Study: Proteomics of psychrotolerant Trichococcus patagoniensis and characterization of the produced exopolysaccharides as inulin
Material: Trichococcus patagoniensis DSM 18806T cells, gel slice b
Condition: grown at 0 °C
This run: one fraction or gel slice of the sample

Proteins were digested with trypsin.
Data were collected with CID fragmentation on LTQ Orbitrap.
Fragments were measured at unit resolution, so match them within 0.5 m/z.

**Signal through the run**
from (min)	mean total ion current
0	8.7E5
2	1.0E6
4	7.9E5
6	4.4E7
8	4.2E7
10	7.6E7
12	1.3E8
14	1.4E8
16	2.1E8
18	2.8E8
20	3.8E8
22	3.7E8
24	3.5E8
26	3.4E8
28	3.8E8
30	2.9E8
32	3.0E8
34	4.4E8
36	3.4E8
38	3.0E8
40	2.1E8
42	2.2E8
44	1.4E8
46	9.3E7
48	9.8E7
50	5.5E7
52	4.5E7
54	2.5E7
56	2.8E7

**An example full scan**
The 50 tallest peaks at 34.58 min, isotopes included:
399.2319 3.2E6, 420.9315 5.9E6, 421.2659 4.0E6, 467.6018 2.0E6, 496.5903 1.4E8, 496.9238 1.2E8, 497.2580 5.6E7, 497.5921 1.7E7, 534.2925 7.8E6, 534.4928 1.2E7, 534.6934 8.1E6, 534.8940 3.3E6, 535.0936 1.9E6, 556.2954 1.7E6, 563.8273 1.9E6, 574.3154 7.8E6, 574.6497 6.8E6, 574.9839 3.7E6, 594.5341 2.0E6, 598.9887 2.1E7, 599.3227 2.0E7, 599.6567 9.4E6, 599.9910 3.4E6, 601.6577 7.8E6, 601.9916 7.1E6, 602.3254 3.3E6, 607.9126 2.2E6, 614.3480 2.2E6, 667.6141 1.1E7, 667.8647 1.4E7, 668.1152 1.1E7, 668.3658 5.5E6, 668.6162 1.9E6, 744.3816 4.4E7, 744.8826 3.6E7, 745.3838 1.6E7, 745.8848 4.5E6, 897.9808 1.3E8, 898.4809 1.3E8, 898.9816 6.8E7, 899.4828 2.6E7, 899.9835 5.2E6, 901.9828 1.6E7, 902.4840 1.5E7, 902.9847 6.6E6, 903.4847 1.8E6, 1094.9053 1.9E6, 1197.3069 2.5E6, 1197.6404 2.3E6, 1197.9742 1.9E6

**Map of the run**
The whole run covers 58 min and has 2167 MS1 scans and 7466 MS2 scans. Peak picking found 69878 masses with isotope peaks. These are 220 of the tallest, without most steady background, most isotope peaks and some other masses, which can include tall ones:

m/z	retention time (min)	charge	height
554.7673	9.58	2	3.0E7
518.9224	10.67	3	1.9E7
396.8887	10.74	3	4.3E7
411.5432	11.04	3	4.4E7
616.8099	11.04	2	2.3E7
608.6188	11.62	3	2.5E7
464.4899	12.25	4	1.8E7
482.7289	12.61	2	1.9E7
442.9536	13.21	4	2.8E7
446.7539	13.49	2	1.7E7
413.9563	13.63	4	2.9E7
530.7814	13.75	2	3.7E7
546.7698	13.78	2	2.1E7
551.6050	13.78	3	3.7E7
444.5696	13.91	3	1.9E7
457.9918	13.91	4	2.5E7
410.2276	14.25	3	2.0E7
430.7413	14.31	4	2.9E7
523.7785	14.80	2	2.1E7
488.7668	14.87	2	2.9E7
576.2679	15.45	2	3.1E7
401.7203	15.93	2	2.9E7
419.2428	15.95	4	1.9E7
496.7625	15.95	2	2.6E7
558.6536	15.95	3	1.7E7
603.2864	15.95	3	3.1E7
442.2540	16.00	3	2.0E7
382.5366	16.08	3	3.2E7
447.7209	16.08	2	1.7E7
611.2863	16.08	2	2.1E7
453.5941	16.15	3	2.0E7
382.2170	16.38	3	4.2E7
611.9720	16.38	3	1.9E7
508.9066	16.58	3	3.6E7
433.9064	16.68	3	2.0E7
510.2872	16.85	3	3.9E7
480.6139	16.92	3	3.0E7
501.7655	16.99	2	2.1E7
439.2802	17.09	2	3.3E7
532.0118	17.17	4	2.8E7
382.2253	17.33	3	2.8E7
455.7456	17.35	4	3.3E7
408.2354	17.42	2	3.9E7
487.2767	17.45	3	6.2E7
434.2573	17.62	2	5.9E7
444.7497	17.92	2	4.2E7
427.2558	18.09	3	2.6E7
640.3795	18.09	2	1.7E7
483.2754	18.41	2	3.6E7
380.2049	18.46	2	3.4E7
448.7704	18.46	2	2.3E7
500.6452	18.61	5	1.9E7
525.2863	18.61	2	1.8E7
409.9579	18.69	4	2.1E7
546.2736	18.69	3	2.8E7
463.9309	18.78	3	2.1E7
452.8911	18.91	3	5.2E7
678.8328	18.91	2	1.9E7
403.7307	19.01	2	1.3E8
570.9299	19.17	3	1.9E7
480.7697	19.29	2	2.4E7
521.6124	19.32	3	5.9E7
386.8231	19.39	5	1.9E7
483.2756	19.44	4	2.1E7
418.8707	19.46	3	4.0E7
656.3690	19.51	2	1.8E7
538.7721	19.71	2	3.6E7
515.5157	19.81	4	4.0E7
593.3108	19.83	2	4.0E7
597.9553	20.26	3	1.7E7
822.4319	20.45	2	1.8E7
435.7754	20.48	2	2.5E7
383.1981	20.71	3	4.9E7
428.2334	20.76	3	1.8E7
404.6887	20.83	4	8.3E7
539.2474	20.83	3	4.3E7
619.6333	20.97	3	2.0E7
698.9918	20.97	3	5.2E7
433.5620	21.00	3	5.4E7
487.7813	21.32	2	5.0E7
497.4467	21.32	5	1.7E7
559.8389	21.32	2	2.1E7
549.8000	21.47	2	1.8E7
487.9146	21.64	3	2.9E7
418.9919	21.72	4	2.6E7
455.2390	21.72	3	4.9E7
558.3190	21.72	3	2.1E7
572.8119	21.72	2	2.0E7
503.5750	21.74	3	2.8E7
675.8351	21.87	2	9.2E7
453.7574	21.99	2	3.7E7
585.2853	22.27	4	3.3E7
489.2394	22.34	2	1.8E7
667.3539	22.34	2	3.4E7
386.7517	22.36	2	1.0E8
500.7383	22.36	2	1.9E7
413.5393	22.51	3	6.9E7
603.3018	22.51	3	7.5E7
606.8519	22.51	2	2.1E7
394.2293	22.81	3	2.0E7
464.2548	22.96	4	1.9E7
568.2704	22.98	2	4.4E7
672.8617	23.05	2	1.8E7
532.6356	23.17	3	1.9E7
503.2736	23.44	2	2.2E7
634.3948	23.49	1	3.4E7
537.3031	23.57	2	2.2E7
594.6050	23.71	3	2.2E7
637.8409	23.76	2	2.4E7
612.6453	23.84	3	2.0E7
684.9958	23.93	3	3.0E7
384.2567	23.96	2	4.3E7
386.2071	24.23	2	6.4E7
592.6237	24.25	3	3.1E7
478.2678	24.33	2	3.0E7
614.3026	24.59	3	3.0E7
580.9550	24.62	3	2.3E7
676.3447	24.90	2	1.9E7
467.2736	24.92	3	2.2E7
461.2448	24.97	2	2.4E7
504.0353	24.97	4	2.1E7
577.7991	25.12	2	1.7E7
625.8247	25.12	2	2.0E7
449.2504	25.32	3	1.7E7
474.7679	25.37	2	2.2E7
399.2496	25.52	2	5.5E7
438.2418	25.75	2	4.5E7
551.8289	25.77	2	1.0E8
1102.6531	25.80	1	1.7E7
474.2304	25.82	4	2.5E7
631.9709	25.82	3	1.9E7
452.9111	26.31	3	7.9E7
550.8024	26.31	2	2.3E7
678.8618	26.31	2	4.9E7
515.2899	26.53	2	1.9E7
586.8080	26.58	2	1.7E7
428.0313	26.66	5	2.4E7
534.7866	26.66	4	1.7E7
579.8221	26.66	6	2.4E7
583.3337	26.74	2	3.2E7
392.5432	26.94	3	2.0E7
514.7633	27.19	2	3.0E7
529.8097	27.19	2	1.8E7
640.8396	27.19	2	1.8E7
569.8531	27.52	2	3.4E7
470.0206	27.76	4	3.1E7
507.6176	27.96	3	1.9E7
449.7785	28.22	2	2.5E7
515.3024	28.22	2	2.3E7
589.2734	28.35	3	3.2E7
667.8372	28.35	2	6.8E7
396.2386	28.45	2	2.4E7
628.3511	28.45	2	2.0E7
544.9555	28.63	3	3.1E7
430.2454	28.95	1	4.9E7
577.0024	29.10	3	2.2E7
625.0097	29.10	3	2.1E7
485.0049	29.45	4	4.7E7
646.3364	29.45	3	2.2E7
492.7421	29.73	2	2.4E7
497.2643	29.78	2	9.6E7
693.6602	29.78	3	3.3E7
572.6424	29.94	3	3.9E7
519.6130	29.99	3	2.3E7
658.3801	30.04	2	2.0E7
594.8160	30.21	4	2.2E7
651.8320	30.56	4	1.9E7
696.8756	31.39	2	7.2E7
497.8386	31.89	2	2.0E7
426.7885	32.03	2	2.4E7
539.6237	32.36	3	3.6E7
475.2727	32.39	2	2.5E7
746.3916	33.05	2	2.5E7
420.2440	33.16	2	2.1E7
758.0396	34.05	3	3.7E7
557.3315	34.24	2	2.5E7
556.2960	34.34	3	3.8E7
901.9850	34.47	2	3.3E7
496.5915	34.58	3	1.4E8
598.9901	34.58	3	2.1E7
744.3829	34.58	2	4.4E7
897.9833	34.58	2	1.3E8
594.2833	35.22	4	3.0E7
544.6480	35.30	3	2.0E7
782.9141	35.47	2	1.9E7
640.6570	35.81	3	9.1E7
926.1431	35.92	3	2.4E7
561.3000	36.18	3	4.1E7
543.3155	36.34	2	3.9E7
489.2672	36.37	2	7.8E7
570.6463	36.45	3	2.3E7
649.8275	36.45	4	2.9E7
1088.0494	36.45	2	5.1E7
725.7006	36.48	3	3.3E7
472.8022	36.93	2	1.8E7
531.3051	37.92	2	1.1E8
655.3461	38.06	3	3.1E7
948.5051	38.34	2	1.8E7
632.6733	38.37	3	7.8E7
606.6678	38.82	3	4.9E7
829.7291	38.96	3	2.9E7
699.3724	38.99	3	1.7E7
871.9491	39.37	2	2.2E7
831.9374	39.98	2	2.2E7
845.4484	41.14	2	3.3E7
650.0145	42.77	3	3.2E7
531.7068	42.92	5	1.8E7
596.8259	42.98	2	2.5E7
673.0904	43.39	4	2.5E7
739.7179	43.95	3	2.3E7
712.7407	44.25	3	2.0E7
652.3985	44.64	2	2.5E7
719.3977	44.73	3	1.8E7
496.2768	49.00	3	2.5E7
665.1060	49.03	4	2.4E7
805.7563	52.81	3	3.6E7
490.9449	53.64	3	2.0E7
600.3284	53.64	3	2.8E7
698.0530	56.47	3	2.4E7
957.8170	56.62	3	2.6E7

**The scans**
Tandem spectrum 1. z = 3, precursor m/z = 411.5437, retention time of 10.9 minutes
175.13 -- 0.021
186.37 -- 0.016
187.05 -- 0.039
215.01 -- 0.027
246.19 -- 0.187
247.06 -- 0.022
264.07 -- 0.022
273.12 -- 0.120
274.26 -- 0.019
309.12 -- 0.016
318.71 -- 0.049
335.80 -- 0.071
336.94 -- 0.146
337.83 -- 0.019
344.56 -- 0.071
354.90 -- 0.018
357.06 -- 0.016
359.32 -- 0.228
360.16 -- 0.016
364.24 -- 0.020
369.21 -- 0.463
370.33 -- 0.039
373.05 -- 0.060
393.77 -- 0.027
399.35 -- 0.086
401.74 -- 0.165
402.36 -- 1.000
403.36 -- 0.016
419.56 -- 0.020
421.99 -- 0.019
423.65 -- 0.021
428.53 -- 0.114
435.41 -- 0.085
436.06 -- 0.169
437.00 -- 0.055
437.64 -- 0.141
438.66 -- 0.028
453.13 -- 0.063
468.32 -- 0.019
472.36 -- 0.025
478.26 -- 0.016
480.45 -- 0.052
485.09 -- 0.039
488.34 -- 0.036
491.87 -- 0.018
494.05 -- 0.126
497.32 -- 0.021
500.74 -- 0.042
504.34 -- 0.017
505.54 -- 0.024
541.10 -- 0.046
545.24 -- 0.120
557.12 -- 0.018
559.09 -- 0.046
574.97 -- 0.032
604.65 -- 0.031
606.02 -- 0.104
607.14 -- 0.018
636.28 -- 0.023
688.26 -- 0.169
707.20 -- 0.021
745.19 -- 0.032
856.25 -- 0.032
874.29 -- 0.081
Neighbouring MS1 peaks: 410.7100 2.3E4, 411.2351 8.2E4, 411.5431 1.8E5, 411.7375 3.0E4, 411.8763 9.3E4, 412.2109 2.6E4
Assigned peaks: y1 +R = 175.13, y2 +A = 246.19, y3 +I = 359.32, y4 +E = 488.34, y5 +G = 545.24, y5^2 = 273.12, b4 = 472.36, b5 +S = 559.09, b6 +E = 688.26, b6^2 = 344.56, b7 +G = 745.19, b8 +E = 874.29, b8^2 = 437.64, b9^2 or y9-18^2 = 494.05, y3 M+1 = 360.16
Top candidate: KVEDSEGEIAR
Match confidence: 99%
Source protein: Phosphoenolpyruvate-protein phosphotransferase (C8U37_10192, A0A2T5IR09)

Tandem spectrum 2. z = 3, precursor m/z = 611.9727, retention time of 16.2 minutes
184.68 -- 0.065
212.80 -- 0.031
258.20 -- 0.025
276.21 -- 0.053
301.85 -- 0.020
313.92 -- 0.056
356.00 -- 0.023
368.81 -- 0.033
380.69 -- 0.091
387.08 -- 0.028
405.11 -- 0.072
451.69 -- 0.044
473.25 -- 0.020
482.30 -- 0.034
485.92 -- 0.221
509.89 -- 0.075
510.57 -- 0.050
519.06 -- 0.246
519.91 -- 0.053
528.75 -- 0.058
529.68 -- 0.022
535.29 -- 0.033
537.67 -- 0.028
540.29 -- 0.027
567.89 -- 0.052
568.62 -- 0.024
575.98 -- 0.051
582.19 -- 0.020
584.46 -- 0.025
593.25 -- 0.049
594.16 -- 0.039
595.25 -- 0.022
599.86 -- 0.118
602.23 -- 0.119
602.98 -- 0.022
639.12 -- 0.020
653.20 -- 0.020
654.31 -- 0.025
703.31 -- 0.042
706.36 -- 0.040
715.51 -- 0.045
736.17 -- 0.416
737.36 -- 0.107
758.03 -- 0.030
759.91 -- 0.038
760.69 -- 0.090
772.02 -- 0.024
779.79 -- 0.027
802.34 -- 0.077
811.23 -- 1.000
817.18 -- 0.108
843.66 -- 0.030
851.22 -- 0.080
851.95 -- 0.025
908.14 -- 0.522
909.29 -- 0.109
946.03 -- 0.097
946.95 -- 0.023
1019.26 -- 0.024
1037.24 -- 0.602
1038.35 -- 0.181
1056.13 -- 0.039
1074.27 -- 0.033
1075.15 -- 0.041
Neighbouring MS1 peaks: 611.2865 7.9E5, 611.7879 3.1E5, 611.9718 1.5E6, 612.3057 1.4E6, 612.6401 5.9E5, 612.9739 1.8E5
Assigned peaks: y2 +KE = 276.21, y3 +E = 405.11, y6^2 +PEE = 380.69, y12^2 = 703.31, y13^2 +D = 760.69, y14^2 +T = 811.23, b9^2 = 473.25, b13^2 = 715.51, y2-18 = 258.20
Top candidate: LVTDTSKVTEPEEEKE
Match confidence: 99%
Source protein: Carbohydrate ABC transporter substrate-binding protein (CUT1 family) (C8U37_104100, A0A2T5INT0)

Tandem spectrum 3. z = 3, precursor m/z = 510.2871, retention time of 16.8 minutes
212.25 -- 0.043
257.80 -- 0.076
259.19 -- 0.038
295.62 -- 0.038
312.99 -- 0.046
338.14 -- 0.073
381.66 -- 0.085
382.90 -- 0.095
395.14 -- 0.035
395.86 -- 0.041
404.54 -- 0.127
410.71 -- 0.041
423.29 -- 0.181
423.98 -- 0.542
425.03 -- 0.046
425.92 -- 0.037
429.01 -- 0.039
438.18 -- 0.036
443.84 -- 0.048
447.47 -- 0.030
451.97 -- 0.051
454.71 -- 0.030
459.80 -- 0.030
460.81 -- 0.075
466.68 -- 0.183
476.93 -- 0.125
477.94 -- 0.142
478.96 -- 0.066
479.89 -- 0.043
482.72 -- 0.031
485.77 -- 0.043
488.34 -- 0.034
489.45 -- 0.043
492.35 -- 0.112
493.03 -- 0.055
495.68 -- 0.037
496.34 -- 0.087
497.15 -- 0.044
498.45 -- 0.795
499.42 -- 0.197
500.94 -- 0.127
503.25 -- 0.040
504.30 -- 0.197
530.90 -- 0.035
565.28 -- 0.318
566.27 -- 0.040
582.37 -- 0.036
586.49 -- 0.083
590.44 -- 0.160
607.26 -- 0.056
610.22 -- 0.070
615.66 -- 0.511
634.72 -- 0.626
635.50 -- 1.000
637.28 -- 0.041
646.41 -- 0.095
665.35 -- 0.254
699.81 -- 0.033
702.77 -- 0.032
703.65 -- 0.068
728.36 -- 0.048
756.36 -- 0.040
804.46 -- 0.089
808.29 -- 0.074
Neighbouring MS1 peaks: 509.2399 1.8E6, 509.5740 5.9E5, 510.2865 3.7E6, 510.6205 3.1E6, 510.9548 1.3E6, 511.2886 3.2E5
Assigned peaks: y4 = 503.25, y5 +S = 590.44, y7 +TI = 804.46, y8^2 +N = 459.80, y10^2 +NP = 565.28, y11^2 +T = 615.66, y12^2 +V = 665.35, b5-18 = 496.34, p-18^3 = 504.30
Top candidate: QAVTNPNTISSIKR
Match confidence: 99%
Source protein: Chaperone protein DnaK (dnaK, A0A2T5ILN3)

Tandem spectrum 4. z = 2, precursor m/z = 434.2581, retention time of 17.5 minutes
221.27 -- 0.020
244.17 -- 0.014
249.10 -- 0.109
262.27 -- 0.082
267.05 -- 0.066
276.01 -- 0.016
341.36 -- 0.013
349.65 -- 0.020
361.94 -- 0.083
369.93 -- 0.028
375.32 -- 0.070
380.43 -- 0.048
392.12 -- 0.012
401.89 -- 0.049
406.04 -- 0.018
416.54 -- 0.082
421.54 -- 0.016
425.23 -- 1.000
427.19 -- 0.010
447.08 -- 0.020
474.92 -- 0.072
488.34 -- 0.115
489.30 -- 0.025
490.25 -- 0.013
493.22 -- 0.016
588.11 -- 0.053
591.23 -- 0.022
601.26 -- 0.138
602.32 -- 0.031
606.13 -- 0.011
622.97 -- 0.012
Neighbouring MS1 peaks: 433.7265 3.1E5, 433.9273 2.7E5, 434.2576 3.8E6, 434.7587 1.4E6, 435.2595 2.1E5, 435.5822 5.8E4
Assigned peaks: y2 +SR = 262.27, y3 +L = 375.32, y4 +L = 488.34, y5 +I = 601.26, y6^2 +H = 369.93, b2 +EH = 267.05, b2-18 = 249.10, p-18^2 = 425.23, y4 M+1 = 489.30, y5 M+1 = 602.32
Top candidate: EHILLSR
Match confidence: 99%
Source protein: Elongation factor Tu (tuf, A0A2T5IP87)

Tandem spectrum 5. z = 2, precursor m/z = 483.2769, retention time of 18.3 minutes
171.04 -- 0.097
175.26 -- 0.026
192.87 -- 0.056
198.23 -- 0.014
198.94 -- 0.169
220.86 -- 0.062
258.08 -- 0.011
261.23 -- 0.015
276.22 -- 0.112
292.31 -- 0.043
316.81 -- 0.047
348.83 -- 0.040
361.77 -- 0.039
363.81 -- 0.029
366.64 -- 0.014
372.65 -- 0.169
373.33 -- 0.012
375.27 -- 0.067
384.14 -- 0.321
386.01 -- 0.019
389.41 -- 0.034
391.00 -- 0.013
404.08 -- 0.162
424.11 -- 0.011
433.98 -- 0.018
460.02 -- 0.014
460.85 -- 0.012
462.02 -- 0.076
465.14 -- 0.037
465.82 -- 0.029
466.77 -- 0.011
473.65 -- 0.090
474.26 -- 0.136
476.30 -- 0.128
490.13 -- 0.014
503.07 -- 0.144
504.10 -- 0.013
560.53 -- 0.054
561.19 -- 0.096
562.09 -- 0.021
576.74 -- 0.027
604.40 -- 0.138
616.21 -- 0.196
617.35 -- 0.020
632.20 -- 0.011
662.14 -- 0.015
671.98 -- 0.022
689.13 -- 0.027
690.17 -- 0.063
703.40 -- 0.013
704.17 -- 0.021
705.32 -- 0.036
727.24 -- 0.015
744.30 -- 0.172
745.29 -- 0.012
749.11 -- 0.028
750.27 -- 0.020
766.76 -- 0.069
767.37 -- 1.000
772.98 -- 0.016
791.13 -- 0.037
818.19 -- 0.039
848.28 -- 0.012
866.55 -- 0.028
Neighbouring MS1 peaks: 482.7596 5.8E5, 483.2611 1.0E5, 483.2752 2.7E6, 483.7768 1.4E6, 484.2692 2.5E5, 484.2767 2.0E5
Assigned peaks: y1 +R = 175.26, y2 +T = 276.22, y3 +L = 389.41, y4 +S = 476.30, y5 +Q = 604.40, y6 +Y = 767.37, y6^2 = 384.14, y7 +V = 866.55, b2 +VV = 198.94, a2 = 171.04, p-18^2 = 474.26
Top candidate: VVYQSLTR
Match confidence: 99%
Source protein: 2,3-bisphosphoglycerate-independent phosphoglycerate mutase (gpmI, A0A2T5IN72)

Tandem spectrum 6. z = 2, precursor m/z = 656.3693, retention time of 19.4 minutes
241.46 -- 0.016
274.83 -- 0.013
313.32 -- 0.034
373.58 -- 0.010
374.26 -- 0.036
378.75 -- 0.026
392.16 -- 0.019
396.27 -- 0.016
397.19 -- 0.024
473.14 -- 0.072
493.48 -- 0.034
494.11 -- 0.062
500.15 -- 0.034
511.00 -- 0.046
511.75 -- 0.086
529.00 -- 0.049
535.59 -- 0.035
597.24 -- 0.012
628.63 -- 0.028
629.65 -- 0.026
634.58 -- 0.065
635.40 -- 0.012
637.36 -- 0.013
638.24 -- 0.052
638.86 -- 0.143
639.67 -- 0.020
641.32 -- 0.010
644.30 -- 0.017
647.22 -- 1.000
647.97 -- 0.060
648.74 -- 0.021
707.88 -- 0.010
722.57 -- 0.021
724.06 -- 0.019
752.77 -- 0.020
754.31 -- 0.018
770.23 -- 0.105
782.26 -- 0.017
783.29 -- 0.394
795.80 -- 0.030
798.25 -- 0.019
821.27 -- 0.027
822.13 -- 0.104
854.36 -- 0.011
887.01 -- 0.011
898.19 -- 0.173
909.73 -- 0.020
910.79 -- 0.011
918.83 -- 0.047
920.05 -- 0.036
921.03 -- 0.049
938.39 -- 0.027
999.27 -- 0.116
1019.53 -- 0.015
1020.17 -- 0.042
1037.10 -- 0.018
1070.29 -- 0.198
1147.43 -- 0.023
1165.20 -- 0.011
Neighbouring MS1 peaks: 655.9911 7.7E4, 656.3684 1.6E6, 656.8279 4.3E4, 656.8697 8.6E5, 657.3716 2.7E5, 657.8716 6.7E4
Assigned peaks: y3 +VQK = 374.26, y4 +V = 473.14, y7 +PNV = 783.29, y8 +D = 898.19, y9 +T = 999.27, y9^2 = 500.15, y10 +A = 1070.29, y10^2 = 535.59, b5 = 529.00, b9 = 938.39, b4-17 = 397.19, b5-18 = 511.00, b5-17 = 511.75, b8-18 = 821.27, b8-17 = 822.13, b11-18 = 1147.43, p-18^2 = 647.22
Top candidate: QLATDPNVVVQK
Match confidence: 99%
Source protein: Peptide/nickel transport system substrate-binding protein/oligopeptide transport system substrate-binding protein (C8U37_10839, A0A2T5IKX0)

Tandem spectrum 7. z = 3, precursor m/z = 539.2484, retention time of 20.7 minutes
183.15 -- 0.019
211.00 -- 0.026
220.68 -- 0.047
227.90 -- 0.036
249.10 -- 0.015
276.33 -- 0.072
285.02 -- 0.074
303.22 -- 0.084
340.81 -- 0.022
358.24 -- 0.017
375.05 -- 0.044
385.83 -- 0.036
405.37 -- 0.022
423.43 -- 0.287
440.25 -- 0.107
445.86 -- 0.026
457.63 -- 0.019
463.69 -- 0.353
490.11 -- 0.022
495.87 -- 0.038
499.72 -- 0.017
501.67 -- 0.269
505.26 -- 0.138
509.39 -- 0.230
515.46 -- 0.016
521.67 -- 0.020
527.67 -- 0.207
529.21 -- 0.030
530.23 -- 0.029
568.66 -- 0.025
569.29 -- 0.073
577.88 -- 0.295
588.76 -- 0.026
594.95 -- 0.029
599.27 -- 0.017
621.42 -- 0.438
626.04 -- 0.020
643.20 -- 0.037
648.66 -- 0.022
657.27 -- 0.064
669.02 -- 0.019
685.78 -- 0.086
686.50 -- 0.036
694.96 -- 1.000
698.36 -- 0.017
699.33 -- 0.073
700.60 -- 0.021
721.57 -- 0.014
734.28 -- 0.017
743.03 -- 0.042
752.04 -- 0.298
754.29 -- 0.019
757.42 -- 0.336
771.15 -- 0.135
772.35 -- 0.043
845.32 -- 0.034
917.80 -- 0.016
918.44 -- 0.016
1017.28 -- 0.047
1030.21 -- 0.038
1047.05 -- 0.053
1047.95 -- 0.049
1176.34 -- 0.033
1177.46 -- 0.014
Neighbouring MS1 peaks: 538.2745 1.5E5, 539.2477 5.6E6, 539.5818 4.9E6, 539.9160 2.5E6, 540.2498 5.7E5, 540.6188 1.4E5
Assigned peaks: y3 +GAR = 303.22, y4 +H = 440.25, y4^2 = 220.68, y5 +E = 569.29, y7 +FE = 845.32, y7^2 = 423.43, y9 +GD = 1017.28, y9^2 = 509.39, y10^2 +H = 577.88, y11^2 +S = 621.42, y12^2 +F = 694.96, y12^3 = 463.69, y13^2 +N = 752.04, y13^3 = 501.67, b3 +LNF = 375.05, b5 +SH = 599.27, b7 +GD = 771.15, b8 +F = 918.44, b10 +EE = 1176.34, b10^2 = 588.76, b11^2 +H = 657.27, b2-17 = 211.00, b12^2 or y12-18^2 = 685.78, b7 M+1 = 772.35, b10 M+1 = 1177.46
Top candidate: LNFSHGDFEEHGAR
Match confidence: 99%
Source protein: Pyruvate kinase (C8U37_10753, A0A2T5ILI6)

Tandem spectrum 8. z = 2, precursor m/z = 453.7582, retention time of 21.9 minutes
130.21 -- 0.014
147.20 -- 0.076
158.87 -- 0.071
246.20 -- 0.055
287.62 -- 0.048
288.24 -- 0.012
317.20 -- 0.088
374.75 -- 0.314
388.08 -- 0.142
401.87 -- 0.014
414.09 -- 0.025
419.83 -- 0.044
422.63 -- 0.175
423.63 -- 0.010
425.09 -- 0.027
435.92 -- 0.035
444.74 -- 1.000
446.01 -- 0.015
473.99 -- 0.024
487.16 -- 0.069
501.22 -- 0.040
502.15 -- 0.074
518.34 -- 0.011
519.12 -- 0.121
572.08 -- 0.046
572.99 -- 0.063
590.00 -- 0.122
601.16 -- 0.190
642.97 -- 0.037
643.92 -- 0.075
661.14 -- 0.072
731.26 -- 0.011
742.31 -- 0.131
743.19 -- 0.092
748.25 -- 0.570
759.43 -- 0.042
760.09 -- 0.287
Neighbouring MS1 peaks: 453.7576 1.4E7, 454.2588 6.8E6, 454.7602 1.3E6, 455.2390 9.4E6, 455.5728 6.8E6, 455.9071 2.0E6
Assigned peaks: y2 +VK = 246.20, y3 +A = 317.20, y4 +A = 388.08, y5 +V = 487.16, y6 +N = 601.16, y7 +F = 748.25, y7^2 = 374.75, y8^2 +T = 425.09, b2 +GT = 158.87, b5 +FNV = 519.12, b6 +A = 590.00, b7 +A = 661.14, b8 +V = 760.09, y7-17 = 731.26, b5-18 = 501.22, b5-17 = 502.15, b6-18 = 572.08, b8-18 = 742.31, p-18^2 = 444.74
Top candidate: GTFNVAAVK
Match confidence: 99%
Source protein: Chaperonin GroEL (groEL, A0A2T5I8C0)

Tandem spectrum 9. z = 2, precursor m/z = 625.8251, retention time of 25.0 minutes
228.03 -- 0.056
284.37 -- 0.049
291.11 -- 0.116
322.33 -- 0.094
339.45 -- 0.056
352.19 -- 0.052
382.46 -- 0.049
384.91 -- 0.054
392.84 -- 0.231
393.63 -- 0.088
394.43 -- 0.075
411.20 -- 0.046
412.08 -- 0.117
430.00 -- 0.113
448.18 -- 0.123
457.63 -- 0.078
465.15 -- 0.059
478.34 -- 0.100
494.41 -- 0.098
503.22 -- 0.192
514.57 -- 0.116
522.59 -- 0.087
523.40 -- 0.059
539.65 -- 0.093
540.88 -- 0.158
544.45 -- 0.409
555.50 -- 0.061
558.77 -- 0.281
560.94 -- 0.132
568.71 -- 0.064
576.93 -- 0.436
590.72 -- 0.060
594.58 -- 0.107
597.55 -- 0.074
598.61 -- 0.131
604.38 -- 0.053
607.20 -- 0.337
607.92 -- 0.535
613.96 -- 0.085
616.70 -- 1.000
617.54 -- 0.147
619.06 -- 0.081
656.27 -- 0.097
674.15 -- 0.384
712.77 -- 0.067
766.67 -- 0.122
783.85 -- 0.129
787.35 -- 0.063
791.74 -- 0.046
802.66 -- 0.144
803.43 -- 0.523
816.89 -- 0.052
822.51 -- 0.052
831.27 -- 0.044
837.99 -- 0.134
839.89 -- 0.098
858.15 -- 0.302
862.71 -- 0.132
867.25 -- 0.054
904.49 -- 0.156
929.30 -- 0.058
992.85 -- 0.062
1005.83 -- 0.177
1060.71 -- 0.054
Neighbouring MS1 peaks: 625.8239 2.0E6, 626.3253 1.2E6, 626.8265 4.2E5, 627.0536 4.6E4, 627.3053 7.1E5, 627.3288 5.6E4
Assigned peaks: y7 = 803.43, y8 +T = 904.49, y9^2 +T = 503.22, b5 = 448.18, b9 = 858.15, b10 +A = 929.30, b3-18 = 228.03, b5-18 = 430.00, b6 or y5 = 576.93, y6 or b7 = 674.15, p-18^2 = 616.70
Top candidate: SGTTTEPAIAFR
Match confidence: 99%
Source protein: Glucose-6-phosphate isomerase (pgi, A0A2T5IJ61)

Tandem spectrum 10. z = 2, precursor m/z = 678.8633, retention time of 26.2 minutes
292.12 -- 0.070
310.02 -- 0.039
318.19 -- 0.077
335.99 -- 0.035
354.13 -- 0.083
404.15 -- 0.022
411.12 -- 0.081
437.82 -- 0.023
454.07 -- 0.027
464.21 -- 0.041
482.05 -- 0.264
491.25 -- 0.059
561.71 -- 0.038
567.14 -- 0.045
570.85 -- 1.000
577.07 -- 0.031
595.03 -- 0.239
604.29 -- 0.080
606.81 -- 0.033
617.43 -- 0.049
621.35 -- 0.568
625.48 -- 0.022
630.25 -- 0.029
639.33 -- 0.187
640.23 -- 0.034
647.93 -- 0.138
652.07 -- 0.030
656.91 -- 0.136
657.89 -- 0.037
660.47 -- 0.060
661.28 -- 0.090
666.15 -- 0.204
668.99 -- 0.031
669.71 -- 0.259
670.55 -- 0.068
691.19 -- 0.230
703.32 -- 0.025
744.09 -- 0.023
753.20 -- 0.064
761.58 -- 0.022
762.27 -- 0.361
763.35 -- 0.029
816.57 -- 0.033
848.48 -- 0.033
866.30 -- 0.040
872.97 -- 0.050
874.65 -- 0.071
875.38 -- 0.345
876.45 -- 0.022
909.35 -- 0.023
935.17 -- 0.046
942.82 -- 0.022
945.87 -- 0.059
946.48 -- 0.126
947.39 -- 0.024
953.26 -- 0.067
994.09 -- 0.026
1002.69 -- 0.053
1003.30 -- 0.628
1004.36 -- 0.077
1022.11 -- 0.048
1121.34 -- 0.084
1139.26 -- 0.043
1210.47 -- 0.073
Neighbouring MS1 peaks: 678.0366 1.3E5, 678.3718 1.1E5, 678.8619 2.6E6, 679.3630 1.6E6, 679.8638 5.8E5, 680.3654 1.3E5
Assigned peaks: y4 = 404.15, y5 +S = 491.25, y6 +L = 604.29, y7 +S = 691.19, y8 +A = 762.27, y9 +L = 875.38, y10 +A = 946.48, y11 +G = 1003.30, y12^2 +H = 570.85, y13^2 +T = 621.35, b3 +DTH = 354.13, b4 +G = 411.12, b5 +A = 482.05, b6 +L = 595.03, b7 +A = 666.15, b8 +S = 753.20, b9 +L = 866.30, b10 +S = 953.26, b13 +SVA = 1210.47, b3-18 = 335.99, b6-18 = 577.07, b12-18 = 1121.34, a5 = 454.07, a6 = 567.14, p-18^2 = 669.71, y8 M+1 = 763.35, y9 M+1 = 876.45, y10 M+1 = 947.39, y11 M+1 = 1004.36
Top candidate: DTHGALASLSSVAK
Match confidence: 99%
Source protein: Formate acetyltransferase (C8U37_10827, A0A2T5IKY9)

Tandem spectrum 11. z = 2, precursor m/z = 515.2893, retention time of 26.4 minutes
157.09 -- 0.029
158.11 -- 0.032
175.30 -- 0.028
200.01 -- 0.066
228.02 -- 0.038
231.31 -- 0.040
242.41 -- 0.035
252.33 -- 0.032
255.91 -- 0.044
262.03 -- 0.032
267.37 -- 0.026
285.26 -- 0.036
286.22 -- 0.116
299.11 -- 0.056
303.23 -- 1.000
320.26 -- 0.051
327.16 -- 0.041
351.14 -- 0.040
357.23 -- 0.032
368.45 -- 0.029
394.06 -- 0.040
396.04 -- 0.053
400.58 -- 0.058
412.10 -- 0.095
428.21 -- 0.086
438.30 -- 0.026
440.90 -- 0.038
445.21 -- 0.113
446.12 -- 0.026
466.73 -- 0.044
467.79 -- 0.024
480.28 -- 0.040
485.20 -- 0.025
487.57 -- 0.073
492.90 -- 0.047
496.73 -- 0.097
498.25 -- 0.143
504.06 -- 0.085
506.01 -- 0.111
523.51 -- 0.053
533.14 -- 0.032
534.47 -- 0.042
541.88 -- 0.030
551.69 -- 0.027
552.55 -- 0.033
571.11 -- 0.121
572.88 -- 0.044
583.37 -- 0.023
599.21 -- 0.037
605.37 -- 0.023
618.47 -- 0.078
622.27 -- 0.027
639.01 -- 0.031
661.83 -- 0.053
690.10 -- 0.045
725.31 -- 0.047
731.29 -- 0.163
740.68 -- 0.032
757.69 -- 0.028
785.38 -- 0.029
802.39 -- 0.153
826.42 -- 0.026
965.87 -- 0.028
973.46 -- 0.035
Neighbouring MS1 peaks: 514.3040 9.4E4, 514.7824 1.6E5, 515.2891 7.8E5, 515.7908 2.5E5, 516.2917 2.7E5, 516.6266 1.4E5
Assigned peaks: y2 +SR = 262.03, y4 +IE = 504.06, y6 +LN = 731.29, y7 +A = 802.39, b2 +NL = 228.02, b3 +A = 299.11, b4 +L = 412.10, y1-18 = 157.09, y1-17 = 158.11, y7-17 = 785.38, b6-17 = 622.27, a2 = 200.01, a5 = 498.25, p-18^2 = 506.01
Top candidate: NLALNIESR
Match confidence: 99%
Source protein: 6-phosphogluconate dehydrogenase, decarboxylating (C8U37_10721, A0A2T5ILF1)

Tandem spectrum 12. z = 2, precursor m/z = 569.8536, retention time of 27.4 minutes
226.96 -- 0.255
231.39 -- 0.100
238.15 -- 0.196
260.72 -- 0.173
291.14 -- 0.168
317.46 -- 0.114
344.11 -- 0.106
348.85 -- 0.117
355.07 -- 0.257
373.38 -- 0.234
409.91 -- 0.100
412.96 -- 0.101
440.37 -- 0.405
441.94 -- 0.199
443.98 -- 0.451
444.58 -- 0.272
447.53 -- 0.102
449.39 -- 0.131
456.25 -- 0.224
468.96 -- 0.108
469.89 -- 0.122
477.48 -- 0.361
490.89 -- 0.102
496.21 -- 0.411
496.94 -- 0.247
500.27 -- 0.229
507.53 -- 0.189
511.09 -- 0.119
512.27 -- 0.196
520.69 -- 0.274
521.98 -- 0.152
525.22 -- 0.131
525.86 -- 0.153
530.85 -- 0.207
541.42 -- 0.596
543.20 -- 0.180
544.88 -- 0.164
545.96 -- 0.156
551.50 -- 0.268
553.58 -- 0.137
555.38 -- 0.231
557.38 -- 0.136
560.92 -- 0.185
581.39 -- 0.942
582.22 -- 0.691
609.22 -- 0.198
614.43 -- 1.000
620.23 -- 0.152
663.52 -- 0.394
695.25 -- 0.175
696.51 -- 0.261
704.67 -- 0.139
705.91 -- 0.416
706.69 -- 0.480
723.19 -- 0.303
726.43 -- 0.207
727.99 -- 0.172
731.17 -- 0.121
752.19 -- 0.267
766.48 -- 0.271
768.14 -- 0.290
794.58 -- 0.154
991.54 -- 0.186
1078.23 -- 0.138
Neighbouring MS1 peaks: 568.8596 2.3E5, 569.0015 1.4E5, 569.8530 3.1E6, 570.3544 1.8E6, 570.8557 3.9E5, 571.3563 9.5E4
Assigned peaks: y3 +PTR = 373.38, y4 +A = 443.98, y5 +I = 557.38, b7 = 695.25, b8 +A = 766.48, p-18^2 = 560.92
Top candidate: AIQGIVIAPTR
Match confidence: 85%
Source protein: DEAD-box ATP-dependent RNA helicase CshA (cshA, A0A2T5IF61)

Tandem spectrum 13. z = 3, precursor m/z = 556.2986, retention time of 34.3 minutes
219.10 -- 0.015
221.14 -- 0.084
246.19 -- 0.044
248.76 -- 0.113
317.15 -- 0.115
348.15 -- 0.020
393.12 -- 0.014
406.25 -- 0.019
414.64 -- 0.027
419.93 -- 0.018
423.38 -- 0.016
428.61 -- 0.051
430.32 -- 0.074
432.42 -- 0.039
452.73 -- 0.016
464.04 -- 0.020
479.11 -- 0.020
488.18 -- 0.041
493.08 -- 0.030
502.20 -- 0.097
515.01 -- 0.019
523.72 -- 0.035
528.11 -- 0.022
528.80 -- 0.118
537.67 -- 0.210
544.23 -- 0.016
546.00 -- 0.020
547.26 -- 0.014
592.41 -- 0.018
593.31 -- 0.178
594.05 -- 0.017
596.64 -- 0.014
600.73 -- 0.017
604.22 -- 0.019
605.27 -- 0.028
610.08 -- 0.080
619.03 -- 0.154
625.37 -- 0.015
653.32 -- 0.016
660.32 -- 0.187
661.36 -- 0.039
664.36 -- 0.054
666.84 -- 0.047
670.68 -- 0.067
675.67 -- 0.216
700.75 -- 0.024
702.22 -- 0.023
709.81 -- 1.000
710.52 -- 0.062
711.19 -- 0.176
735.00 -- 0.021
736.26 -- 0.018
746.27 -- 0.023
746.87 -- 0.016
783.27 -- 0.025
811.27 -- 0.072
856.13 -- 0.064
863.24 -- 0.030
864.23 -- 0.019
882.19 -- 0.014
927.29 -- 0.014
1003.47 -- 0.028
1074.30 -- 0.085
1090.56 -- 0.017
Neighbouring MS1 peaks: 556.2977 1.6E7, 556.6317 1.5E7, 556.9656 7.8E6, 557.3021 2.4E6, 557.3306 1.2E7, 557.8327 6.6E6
Assigned peaks: y2 +AR = 246.19, y3 +A = 317.15, y4 +L = 430.32, y5 +Y = 593.31, y6 +A = 664.36, y7 +F = 811.27, y10^2 +HAA = 546.00, y12^2 +TQ = 660.32, y13^2 +V = 709.81, b3 +TFV = 348.15, b8^2 = 428.61, b9 +F = 1003.47, b9^2 = 502.20, b10 +A = 1074.30, b10^2 = 537.67, b11^2 +Y = 619.03, b12^2 +L = 675.67, b13^2 +A = 711.19, b10-18^2 = 528.80, b12-18^2 = 666.84, a2 = 221.14
Top candidate: TFVTQHAAFAYLAAR
Match confidence: 99%
Source protein: Zinc transport system substrate-binding protein (C8U37_1051, A0A2T5IMP8)

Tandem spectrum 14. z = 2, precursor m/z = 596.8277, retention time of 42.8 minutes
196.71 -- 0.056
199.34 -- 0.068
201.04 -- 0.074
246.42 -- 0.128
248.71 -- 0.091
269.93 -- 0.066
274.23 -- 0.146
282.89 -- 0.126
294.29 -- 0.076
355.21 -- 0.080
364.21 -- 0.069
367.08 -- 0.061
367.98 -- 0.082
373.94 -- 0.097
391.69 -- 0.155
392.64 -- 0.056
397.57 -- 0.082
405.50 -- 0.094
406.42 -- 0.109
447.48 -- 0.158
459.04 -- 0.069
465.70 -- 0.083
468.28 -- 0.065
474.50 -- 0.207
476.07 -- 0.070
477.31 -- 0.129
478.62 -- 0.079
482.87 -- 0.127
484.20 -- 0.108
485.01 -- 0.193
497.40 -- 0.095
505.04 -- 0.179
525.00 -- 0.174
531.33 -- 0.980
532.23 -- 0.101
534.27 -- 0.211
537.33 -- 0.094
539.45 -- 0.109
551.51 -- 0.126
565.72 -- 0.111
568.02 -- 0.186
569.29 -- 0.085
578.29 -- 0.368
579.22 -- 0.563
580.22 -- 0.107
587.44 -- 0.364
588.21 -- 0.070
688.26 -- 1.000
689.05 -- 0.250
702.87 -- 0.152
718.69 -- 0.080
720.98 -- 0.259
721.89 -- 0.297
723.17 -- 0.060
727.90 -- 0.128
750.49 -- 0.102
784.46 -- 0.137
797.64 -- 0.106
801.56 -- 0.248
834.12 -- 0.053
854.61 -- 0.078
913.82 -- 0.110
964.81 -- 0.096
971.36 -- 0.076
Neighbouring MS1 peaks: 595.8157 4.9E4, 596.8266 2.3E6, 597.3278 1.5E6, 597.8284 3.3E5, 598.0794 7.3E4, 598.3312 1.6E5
Assigned peaks: y5^2 = 294.29, y6 +T = 688.26, y7 +I = 801.56, y8^2 +Y = 482.87, y9^2 +P = 531.33, b4 = 505.04, b7 +TDI = 834.12, b3-18 = 373.94, a2 = 201.04, a3 = 364.21
Top candidate: MPYITDILAR
Match confidence: 99%
Source protein: Enolase (eno, A0A2T5IN80)

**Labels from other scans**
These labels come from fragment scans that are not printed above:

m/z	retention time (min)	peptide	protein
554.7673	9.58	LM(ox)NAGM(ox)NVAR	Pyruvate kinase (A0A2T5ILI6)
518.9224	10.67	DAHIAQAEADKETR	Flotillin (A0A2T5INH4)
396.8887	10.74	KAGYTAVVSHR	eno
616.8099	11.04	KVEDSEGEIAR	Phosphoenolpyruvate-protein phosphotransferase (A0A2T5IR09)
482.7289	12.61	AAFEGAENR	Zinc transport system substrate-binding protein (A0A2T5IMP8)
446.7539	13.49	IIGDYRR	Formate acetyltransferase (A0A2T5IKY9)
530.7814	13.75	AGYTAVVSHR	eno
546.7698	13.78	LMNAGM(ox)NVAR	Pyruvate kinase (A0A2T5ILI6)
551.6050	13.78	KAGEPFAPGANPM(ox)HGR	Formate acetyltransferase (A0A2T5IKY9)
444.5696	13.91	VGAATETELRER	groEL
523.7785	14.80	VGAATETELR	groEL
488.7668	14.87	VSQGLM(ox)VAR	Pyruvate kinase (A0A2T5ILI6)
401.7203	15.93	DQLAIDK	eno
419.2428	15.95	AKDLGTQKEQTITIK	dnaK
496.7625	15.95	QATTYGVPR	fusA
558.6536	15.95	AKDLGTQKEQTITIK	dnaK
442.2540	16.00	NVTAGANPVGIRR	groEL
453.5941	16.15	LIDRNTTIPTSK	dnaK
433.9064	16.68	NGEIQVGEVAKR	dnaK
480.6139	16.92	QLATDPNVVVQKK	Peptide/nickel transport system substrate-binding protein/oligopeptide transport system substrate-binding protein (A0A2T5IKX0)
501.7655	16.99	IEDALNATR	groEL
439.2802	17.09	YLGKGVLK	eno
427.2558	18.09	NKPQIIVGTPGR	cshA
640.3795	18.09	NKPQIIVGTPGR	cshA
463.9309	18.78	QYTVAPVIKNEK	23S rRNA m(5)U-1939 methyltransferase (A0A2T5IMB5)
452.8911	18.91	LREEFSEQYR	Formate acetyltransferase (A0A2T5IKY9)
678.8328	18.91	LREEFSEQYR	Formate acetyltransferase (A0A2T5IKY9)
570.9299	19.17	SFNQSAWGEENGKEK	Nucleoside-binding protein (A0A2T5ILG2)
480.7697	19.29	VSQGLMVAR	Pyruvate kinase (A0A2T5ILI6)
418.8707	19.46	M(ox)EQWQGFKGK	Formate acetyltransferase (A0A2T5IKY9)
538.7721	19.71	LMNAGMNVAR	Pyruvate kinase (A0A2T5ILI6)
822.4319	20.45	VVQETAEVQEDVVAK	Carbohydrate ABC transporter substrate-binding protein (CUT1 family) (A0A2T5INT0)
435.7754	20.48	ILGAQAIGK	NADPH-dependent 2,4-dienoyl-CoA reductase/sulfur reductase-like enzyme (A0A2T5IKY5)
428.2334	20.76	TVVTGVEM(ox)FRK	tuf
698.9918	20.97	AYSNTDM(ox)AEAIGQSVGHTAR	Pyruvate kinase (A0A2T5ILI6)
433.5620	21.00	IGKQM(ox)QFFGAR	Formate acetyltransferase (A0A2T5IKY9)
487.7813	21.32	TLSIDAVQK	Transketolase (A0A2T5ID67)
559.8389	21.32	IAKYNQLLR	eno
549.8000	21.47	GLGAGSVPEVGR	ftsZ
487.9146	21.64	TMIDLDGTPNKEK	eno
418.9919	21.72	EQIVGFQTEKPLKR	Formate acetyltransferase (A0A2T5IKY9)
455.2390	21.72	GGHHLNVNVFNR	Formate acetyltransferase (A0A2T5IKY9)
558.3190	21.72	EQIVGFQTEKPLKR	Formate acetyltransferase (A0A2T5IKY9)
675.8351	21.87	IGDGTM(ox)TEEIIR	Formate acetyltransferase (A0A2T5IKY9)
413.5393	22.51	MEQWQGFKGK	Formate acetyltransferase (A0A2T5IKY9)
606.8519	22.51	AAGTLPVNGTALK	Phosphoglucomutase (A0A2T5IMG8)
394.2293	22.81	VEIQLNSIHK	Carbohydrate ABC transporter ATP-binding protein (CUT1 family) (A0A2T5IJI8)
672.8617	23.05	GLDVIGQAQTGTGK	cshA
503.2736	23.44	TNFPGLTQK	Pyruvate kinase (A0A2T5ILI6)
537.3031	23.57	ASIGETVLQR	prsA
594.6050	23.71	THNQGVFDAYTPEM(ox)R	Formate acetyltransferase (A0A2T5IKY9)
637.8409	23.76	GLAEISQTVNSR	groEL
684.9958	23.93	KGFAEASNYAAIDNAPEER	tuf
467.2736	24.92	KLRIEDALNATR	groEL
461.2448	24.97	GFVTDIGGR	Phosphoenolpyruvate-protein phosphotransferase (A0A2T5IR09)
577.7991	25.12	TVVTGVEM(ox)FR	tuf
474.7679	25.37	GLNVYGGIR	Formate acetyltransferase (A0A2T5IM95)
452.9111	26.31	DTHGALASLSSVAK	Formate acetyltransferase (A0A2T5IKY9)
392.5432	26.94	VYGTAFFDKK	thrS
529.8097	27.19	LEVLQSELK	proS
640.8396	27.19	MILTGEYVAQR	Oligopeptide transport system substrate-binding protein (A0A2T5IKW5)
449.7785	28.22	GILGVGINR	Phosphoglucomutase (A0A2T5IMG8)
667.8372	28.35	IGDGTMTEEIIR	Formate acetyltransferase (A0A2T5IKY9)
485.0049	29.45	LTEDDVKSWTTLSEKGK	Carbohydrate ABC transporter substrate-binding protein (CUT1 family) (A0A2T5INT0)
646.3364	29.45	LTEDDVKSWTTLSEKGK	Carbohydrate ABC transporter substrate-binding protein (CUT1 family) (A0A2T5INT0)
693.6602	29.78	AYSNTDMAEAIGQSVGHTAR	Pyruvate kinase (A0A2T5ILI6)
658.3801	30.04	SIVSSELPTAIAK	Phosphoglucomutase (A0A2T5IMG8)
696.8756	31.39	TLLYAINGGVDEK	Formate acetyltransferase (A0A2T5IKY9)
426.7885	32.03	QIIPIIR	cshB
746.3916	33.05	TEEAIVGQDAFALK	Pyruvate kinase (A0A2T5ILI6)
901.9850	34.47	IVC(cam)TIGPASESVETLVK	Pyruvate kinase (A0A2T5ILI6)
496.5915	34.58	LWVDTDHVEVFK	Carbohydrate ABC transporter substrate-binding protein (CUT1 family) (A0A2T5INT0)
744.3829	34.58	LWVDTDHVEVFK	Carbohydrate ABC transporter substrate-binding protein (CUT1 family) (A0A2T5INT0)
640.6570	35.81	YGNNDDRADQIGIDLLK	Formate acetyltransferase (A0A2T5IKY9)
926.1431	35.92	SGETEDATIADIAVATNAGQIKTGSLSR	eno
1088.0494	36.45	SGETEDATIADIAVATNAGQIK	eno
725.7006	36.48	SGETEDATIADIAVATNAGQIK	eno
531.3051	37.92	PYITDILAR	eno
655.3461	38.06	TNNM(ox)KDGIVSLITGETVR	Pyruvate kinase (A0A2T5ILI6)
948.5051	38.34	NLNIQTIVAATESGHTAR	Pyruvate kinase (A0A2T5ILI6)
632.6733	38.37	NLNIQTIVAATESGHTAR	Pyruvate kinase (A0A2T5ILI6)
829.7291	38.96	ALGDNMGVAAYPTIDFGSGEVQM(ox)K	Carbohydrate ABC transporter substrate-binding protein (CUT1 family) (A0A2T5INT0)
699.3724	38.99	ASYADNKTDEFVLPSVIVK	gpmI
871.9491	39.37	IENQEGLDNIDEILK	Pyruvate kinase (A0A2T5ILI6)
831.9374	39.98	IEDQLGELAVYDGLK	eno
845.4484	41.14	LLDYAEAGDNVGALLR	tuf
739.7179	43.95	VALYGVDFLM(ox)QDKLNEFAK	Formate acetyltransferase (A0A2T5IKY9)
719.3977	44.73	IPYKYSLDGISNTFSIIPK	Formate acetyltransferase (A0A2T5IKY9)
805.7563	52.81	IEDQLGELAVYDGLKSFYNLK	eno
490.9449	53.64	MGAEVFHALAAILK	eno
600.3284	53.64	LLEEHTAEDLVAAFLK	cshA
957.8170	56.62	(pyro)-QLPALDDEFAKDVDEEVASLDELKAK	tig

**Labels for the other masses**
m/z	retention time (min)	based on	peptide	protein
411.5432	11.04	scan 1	KVEDSEGEIAR	Phosphoenolpyruvate-protein phosphotransferase (A0A2T5IR09)
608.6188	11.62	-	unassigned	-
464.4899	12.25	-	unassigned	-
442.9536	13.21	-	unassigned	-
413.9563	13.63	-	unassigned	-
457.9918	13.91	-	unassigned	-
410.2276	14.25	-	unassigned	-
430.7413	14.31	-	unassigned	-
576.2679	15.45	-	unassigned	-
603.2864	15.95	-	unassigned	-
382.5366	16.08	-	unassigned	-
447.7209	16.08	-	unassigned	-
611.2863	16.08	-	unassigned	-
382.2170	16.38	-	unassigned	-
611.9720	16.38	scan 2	LVTDTSKVTEPEEEKE	Carbohydrate ABC transporter substrate-binding protein (CUT1 family) (A0A2T5INT0)
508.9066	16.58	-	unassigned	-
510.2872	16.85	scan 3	QAVTNPNTISSIKR	dnaK
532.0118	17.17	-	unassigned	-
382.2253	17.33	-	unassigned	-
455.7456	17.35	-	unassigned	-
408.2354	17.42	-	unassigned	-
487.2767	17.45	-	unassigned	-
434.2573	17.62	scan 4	EHILLSR	tuf
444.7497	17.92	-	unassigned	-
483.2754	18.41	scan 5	VVYQSLTR	gpmI
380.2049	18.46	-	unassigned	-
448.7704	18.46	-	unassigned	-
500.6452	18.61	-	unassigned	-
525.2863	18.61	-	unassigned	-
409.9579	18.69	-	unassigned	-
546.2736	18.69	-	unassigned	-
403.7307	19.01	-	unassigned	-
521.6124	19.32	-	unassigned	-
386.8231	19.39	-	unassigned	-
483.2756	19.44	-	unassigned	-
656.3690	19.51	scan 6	QLATDPNVVVQK	Peptide/nickel transport system substrate-binding protein/oligopeptide transport system substrate-binding protein (A0A2T5IKX0)
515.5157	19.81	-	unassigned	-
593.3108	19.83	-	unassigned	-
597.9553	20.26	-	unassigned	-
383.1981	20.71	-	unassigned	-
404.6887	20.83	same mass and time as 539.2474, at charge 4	LNFSHGDFEEHGAR	Pyruvate kinase (A0A2T5ILI6)
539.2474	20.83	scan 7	LNFSHGDFEEHGAR	Pyruvate kinase (A0A2T5ILI6)
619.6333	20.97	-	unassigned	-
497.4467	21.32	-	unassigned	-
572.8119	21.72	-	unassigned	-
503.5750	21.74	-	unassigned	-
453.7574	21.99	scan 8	GTFNVAAVK	groEL
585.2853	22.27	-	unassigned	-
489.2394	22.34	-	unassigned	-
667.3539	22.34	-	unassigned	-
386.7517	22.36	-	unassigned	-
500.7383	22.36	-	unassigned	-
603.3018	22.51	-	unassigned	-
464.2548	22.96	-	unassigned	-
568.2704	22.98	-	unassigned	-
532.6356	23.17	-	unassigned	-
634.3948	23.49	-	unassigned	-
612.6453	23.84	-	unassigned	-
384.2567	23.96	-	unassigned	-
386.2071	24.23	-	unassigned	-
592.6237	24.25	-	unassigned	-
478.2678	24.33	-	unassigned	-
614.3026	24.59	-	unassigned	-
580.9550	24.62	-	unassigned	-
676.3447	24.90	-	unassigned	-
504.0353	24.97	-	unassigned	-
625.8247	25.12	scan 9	SGTTTEPAIAFR	pgi
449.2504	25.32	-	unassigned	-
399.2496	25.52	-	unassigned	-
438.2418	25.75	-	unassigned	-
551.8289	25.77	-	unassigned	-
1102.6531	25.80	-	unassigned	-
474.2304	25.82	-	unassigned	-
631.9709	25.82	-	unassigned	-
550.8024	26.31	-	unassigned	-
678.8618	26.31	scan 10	DTHGALASLSSVAK	Formate acetyltransferase (A0A2T5IKY9)
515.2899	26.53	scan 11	NLALNIESR	6-phosphogluconate dehydrogenase, decarboxylating (A0A2T5ILF1)
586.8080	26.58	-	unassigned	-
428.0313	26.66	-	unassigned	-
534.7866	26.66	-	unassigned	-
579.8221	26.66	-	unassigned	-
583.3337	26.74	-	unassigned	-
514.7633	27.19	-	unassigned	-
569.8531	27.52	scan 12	AIQGIVIAPTR	cshA
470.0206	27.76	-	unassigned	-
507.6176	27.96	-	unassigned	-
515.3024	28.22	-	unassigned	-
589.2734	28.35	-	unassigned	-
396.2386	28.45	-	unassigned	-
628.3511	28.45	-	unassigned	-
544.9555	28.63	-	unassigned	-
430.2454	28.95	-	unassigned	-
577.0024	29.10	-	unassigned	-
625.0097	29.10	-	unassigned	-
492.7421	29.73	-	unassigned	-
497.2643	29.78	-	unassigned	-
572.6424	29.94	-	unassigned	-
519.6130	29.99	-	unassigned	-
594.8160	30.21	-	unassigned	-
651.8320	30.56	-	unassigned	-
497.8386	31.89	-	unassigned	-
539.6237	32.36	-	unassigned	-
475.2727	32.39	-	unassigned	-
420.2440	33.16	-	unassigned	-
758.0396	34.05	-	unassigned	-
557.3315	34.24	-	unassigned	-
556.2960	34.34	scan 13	TFVTQHAAFAYLAAR	Zinc transport system substrate-binding protein (A0A2T5IMP8)
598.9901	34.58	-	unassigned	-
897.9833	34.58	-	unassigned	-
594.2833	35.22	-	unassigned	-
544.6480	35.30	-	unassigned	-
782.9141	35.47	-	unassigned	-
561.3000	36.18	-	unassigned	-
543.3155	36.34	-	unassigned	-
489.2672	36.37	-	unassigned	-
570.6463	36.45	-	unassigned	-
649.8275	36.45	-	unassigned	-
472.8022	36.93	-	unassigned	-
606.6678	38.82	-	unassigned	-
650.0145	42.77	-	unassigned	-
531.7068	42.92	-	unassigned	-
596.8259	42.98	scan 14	MPYITDILAR	eno
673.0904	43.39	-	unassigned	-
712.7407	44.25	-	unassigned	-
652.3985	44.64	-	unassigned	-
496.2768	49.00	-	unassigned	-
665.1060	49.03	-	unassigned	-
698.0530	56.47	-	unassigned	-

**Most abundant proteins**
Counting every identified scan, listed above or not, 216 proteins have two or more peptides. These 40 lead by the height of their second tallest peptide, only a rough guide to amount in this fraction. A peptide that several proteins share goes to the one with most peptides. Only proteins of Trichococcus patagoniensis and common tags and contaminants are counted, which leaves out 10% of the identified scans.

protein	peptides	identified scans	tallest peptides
Formate acetyltransferase (C8U37_10827, A0A2T5IKY9)	64	125	1.2E8 9.2E7 9.1E7
Pyruvate kinase (C8U37_10753, A0A2T5ILI6)	48	93	7.8E7 5.2E7 4.3E7
Enolase (eno, A0A2T5IN80)	46	89	1.1E8 5.1E7 4.3E7
Elongation factor Tu (tuf, A0A2T5IP87)	31	50	5.9E7 3.3E7 3.0E7
Carbohydrate ABC transporter substrate-binding protein (CUT1 family) (C8U37_104100, A0A2T5INT0)	16	45	4.4E7 2.9E7 2.2E7
DEAD-box ATP-dependent RNA helicase CshA (cshA, A0A2T5IF61)	48	73	3.4E7 2.8E7 1.8E7
Phosphoenolpyruvate-protein phosphotransferase (C8U37_10192, A0A2T5IR09)	29	52	4.4E7 2.4E7 1.0E7
Chaperonin GroEL (groEL, A0A2T5I8C0)	38	51	3.7E7 2.4E7 2.2E7
Phosphoglucomutase (C8U37_106131, A0A2T5IMG8)	21	27	2.5E7 2.1E7 2.0E7
Chaperone protein DnaK (dnaK, A0A2T5ILN3)	23	35	3.9E7 2.0E7 2.0E7
Zinc transport system substrate-binding protein (C8U37_1051, A0A2T5IMP8)	7	11	3.8E7 1.9E7 1.5E7
Peptide/nickel transport system substrate-binding protein/oligopeptide transport system substrate-binding protein (C8U37_10839, A0A2T5IKX0)	17	21	3.0E7 1.8E7 1.2E7
2,3-bisphosphoglycerate-independent phosphoglycerate mutase (gpmI, A0A2T5IN72)	21	32	3.6E7 1.7E7 1.2E7
6-phosphogluconate dehydrogenase, decarboxylating (C8U37_10721, A0A2T5ILF1)	24	29	1.9E7 1.6E7 1.5E7
Flotillin (C8U37_10422, A0A2T5INH4)	32	39	1.9E7 1.4E7 1.1E7
Trigger factor (tig, A0A2T5ILQ5)	20	34	2.6E7 1.4E7 1.2E7
DEAD-box ATP-dependent RNA helicase CshB (cshB, A0A2T5ILC8)	18	23	2.4E7 1.4E7 8.7E6
Aldehyde-alcohol dehydrogenase (C8U37_1337, A0A2T5I843)	34	48	1.5E7 1.3E7 7.3E6
Polyribonucleotide nucleotidyltransferase (pnp, A0A2T5IRH4)	35	47	1.7E7 1.3E7 1.1E7
23S rRNA m(5)U-1939 methyltransferase (C8U37_10689, A0A2T5IMB5)	22	34	2.1E7 1.3E7 1.2E7
Translation initiation factor IF-2 (infB, A0A2T5IKA0)	23	26	1.4E7 1.3E7 1.1E7
Transketolase (C8U37_12017, A0A2T5ID67)	23	32	5.0E7 1.2E7 8.1E6
Formate acetyltransferase (C8U37_10680, A0A2T5IM95)	26	31	2.2E7 1.2E7 1.0E7
Phosphoglycerate kinase (pgk, A0A2T5IN96)	18	27	1.4E7 1.2E7 1.0E7
Glucose-6-phosphate isomerase (pgi, A0A2T5IJ61)	20	26	2.0E7 1.2E7 8.1E6
Cell division protein FtsZ (ftsZ, A0A2T5IR51)	17	26	1.8E7 1.2E7 7.8E6
Phosphoglucosamine mutase (glmM, A0A2T5INY0)	11	11	1.3E7 1.2E7 5.0E6
Oligopeptide transport system substrate-binding protein (C8U37_10833, A0A2T5IKW5)	12	18	1.8E7 1.1E7 5.5E6
Proline--tRNA ligase (proS, A0A2T5I971)	13	17	1.8E7 1.1E7 2.3E6
Elongation factor G (fusA, A0A2T5IP98)	35	50	2.6E7 1.0E7 9.3E6
SSU ribosomal protein S1P (C8U37_10772, A0A2T5ILJ9)	23	33	1.1E7 1.0E7 6.2E6
Dihydrolipoyl dehydrogenase (C8U37_101220, A0A2T5IRC5)	15	19	1.2E7 9.8E6 5.1E6
ATP synthase subunit alpha (atpA, A0A2T5IN56)	12	18	1.1E7 9.7E6 6.8E6
NADPH-dependent 2,4-dienoyl-CoA reductase/sulfur reductase-like enzyme (C8U37_10848, A0A2T5IKY5)	18	22	2.5E7 9.5E6 6.0E6
ATP synthase subunit beta (atpD, A0A2T5IN88)	12	17	1.1E7 9.2E6 8.5E6
V-type ATP synthase alpha chain (atpA, A0A2T5IRF4)	14	23	9.2E6 8.9E6 3.9E6
Large ribosomal subunit assembly factor BipA (bipA, A0A2T5IRC9)	27	44	9.0E6 8.6E6 7.6E6
Dihydrolipoamide acetyltransferase component of pyruvate dehydrogenase complex (C8U37_101219, A0A2T5IRD0)	24	31	8.6E6 8.5E6 2.0E6
Foldase protein PrsA (prsA, A0A2T5IQV6)	2	2	2.2E7 8.0E6
Glyceraldehyde-3-phosphate dehydrogenase (C8U37_105161, A0A2T5IN64)	13	14	8.7E6 7.7E6 3.4E6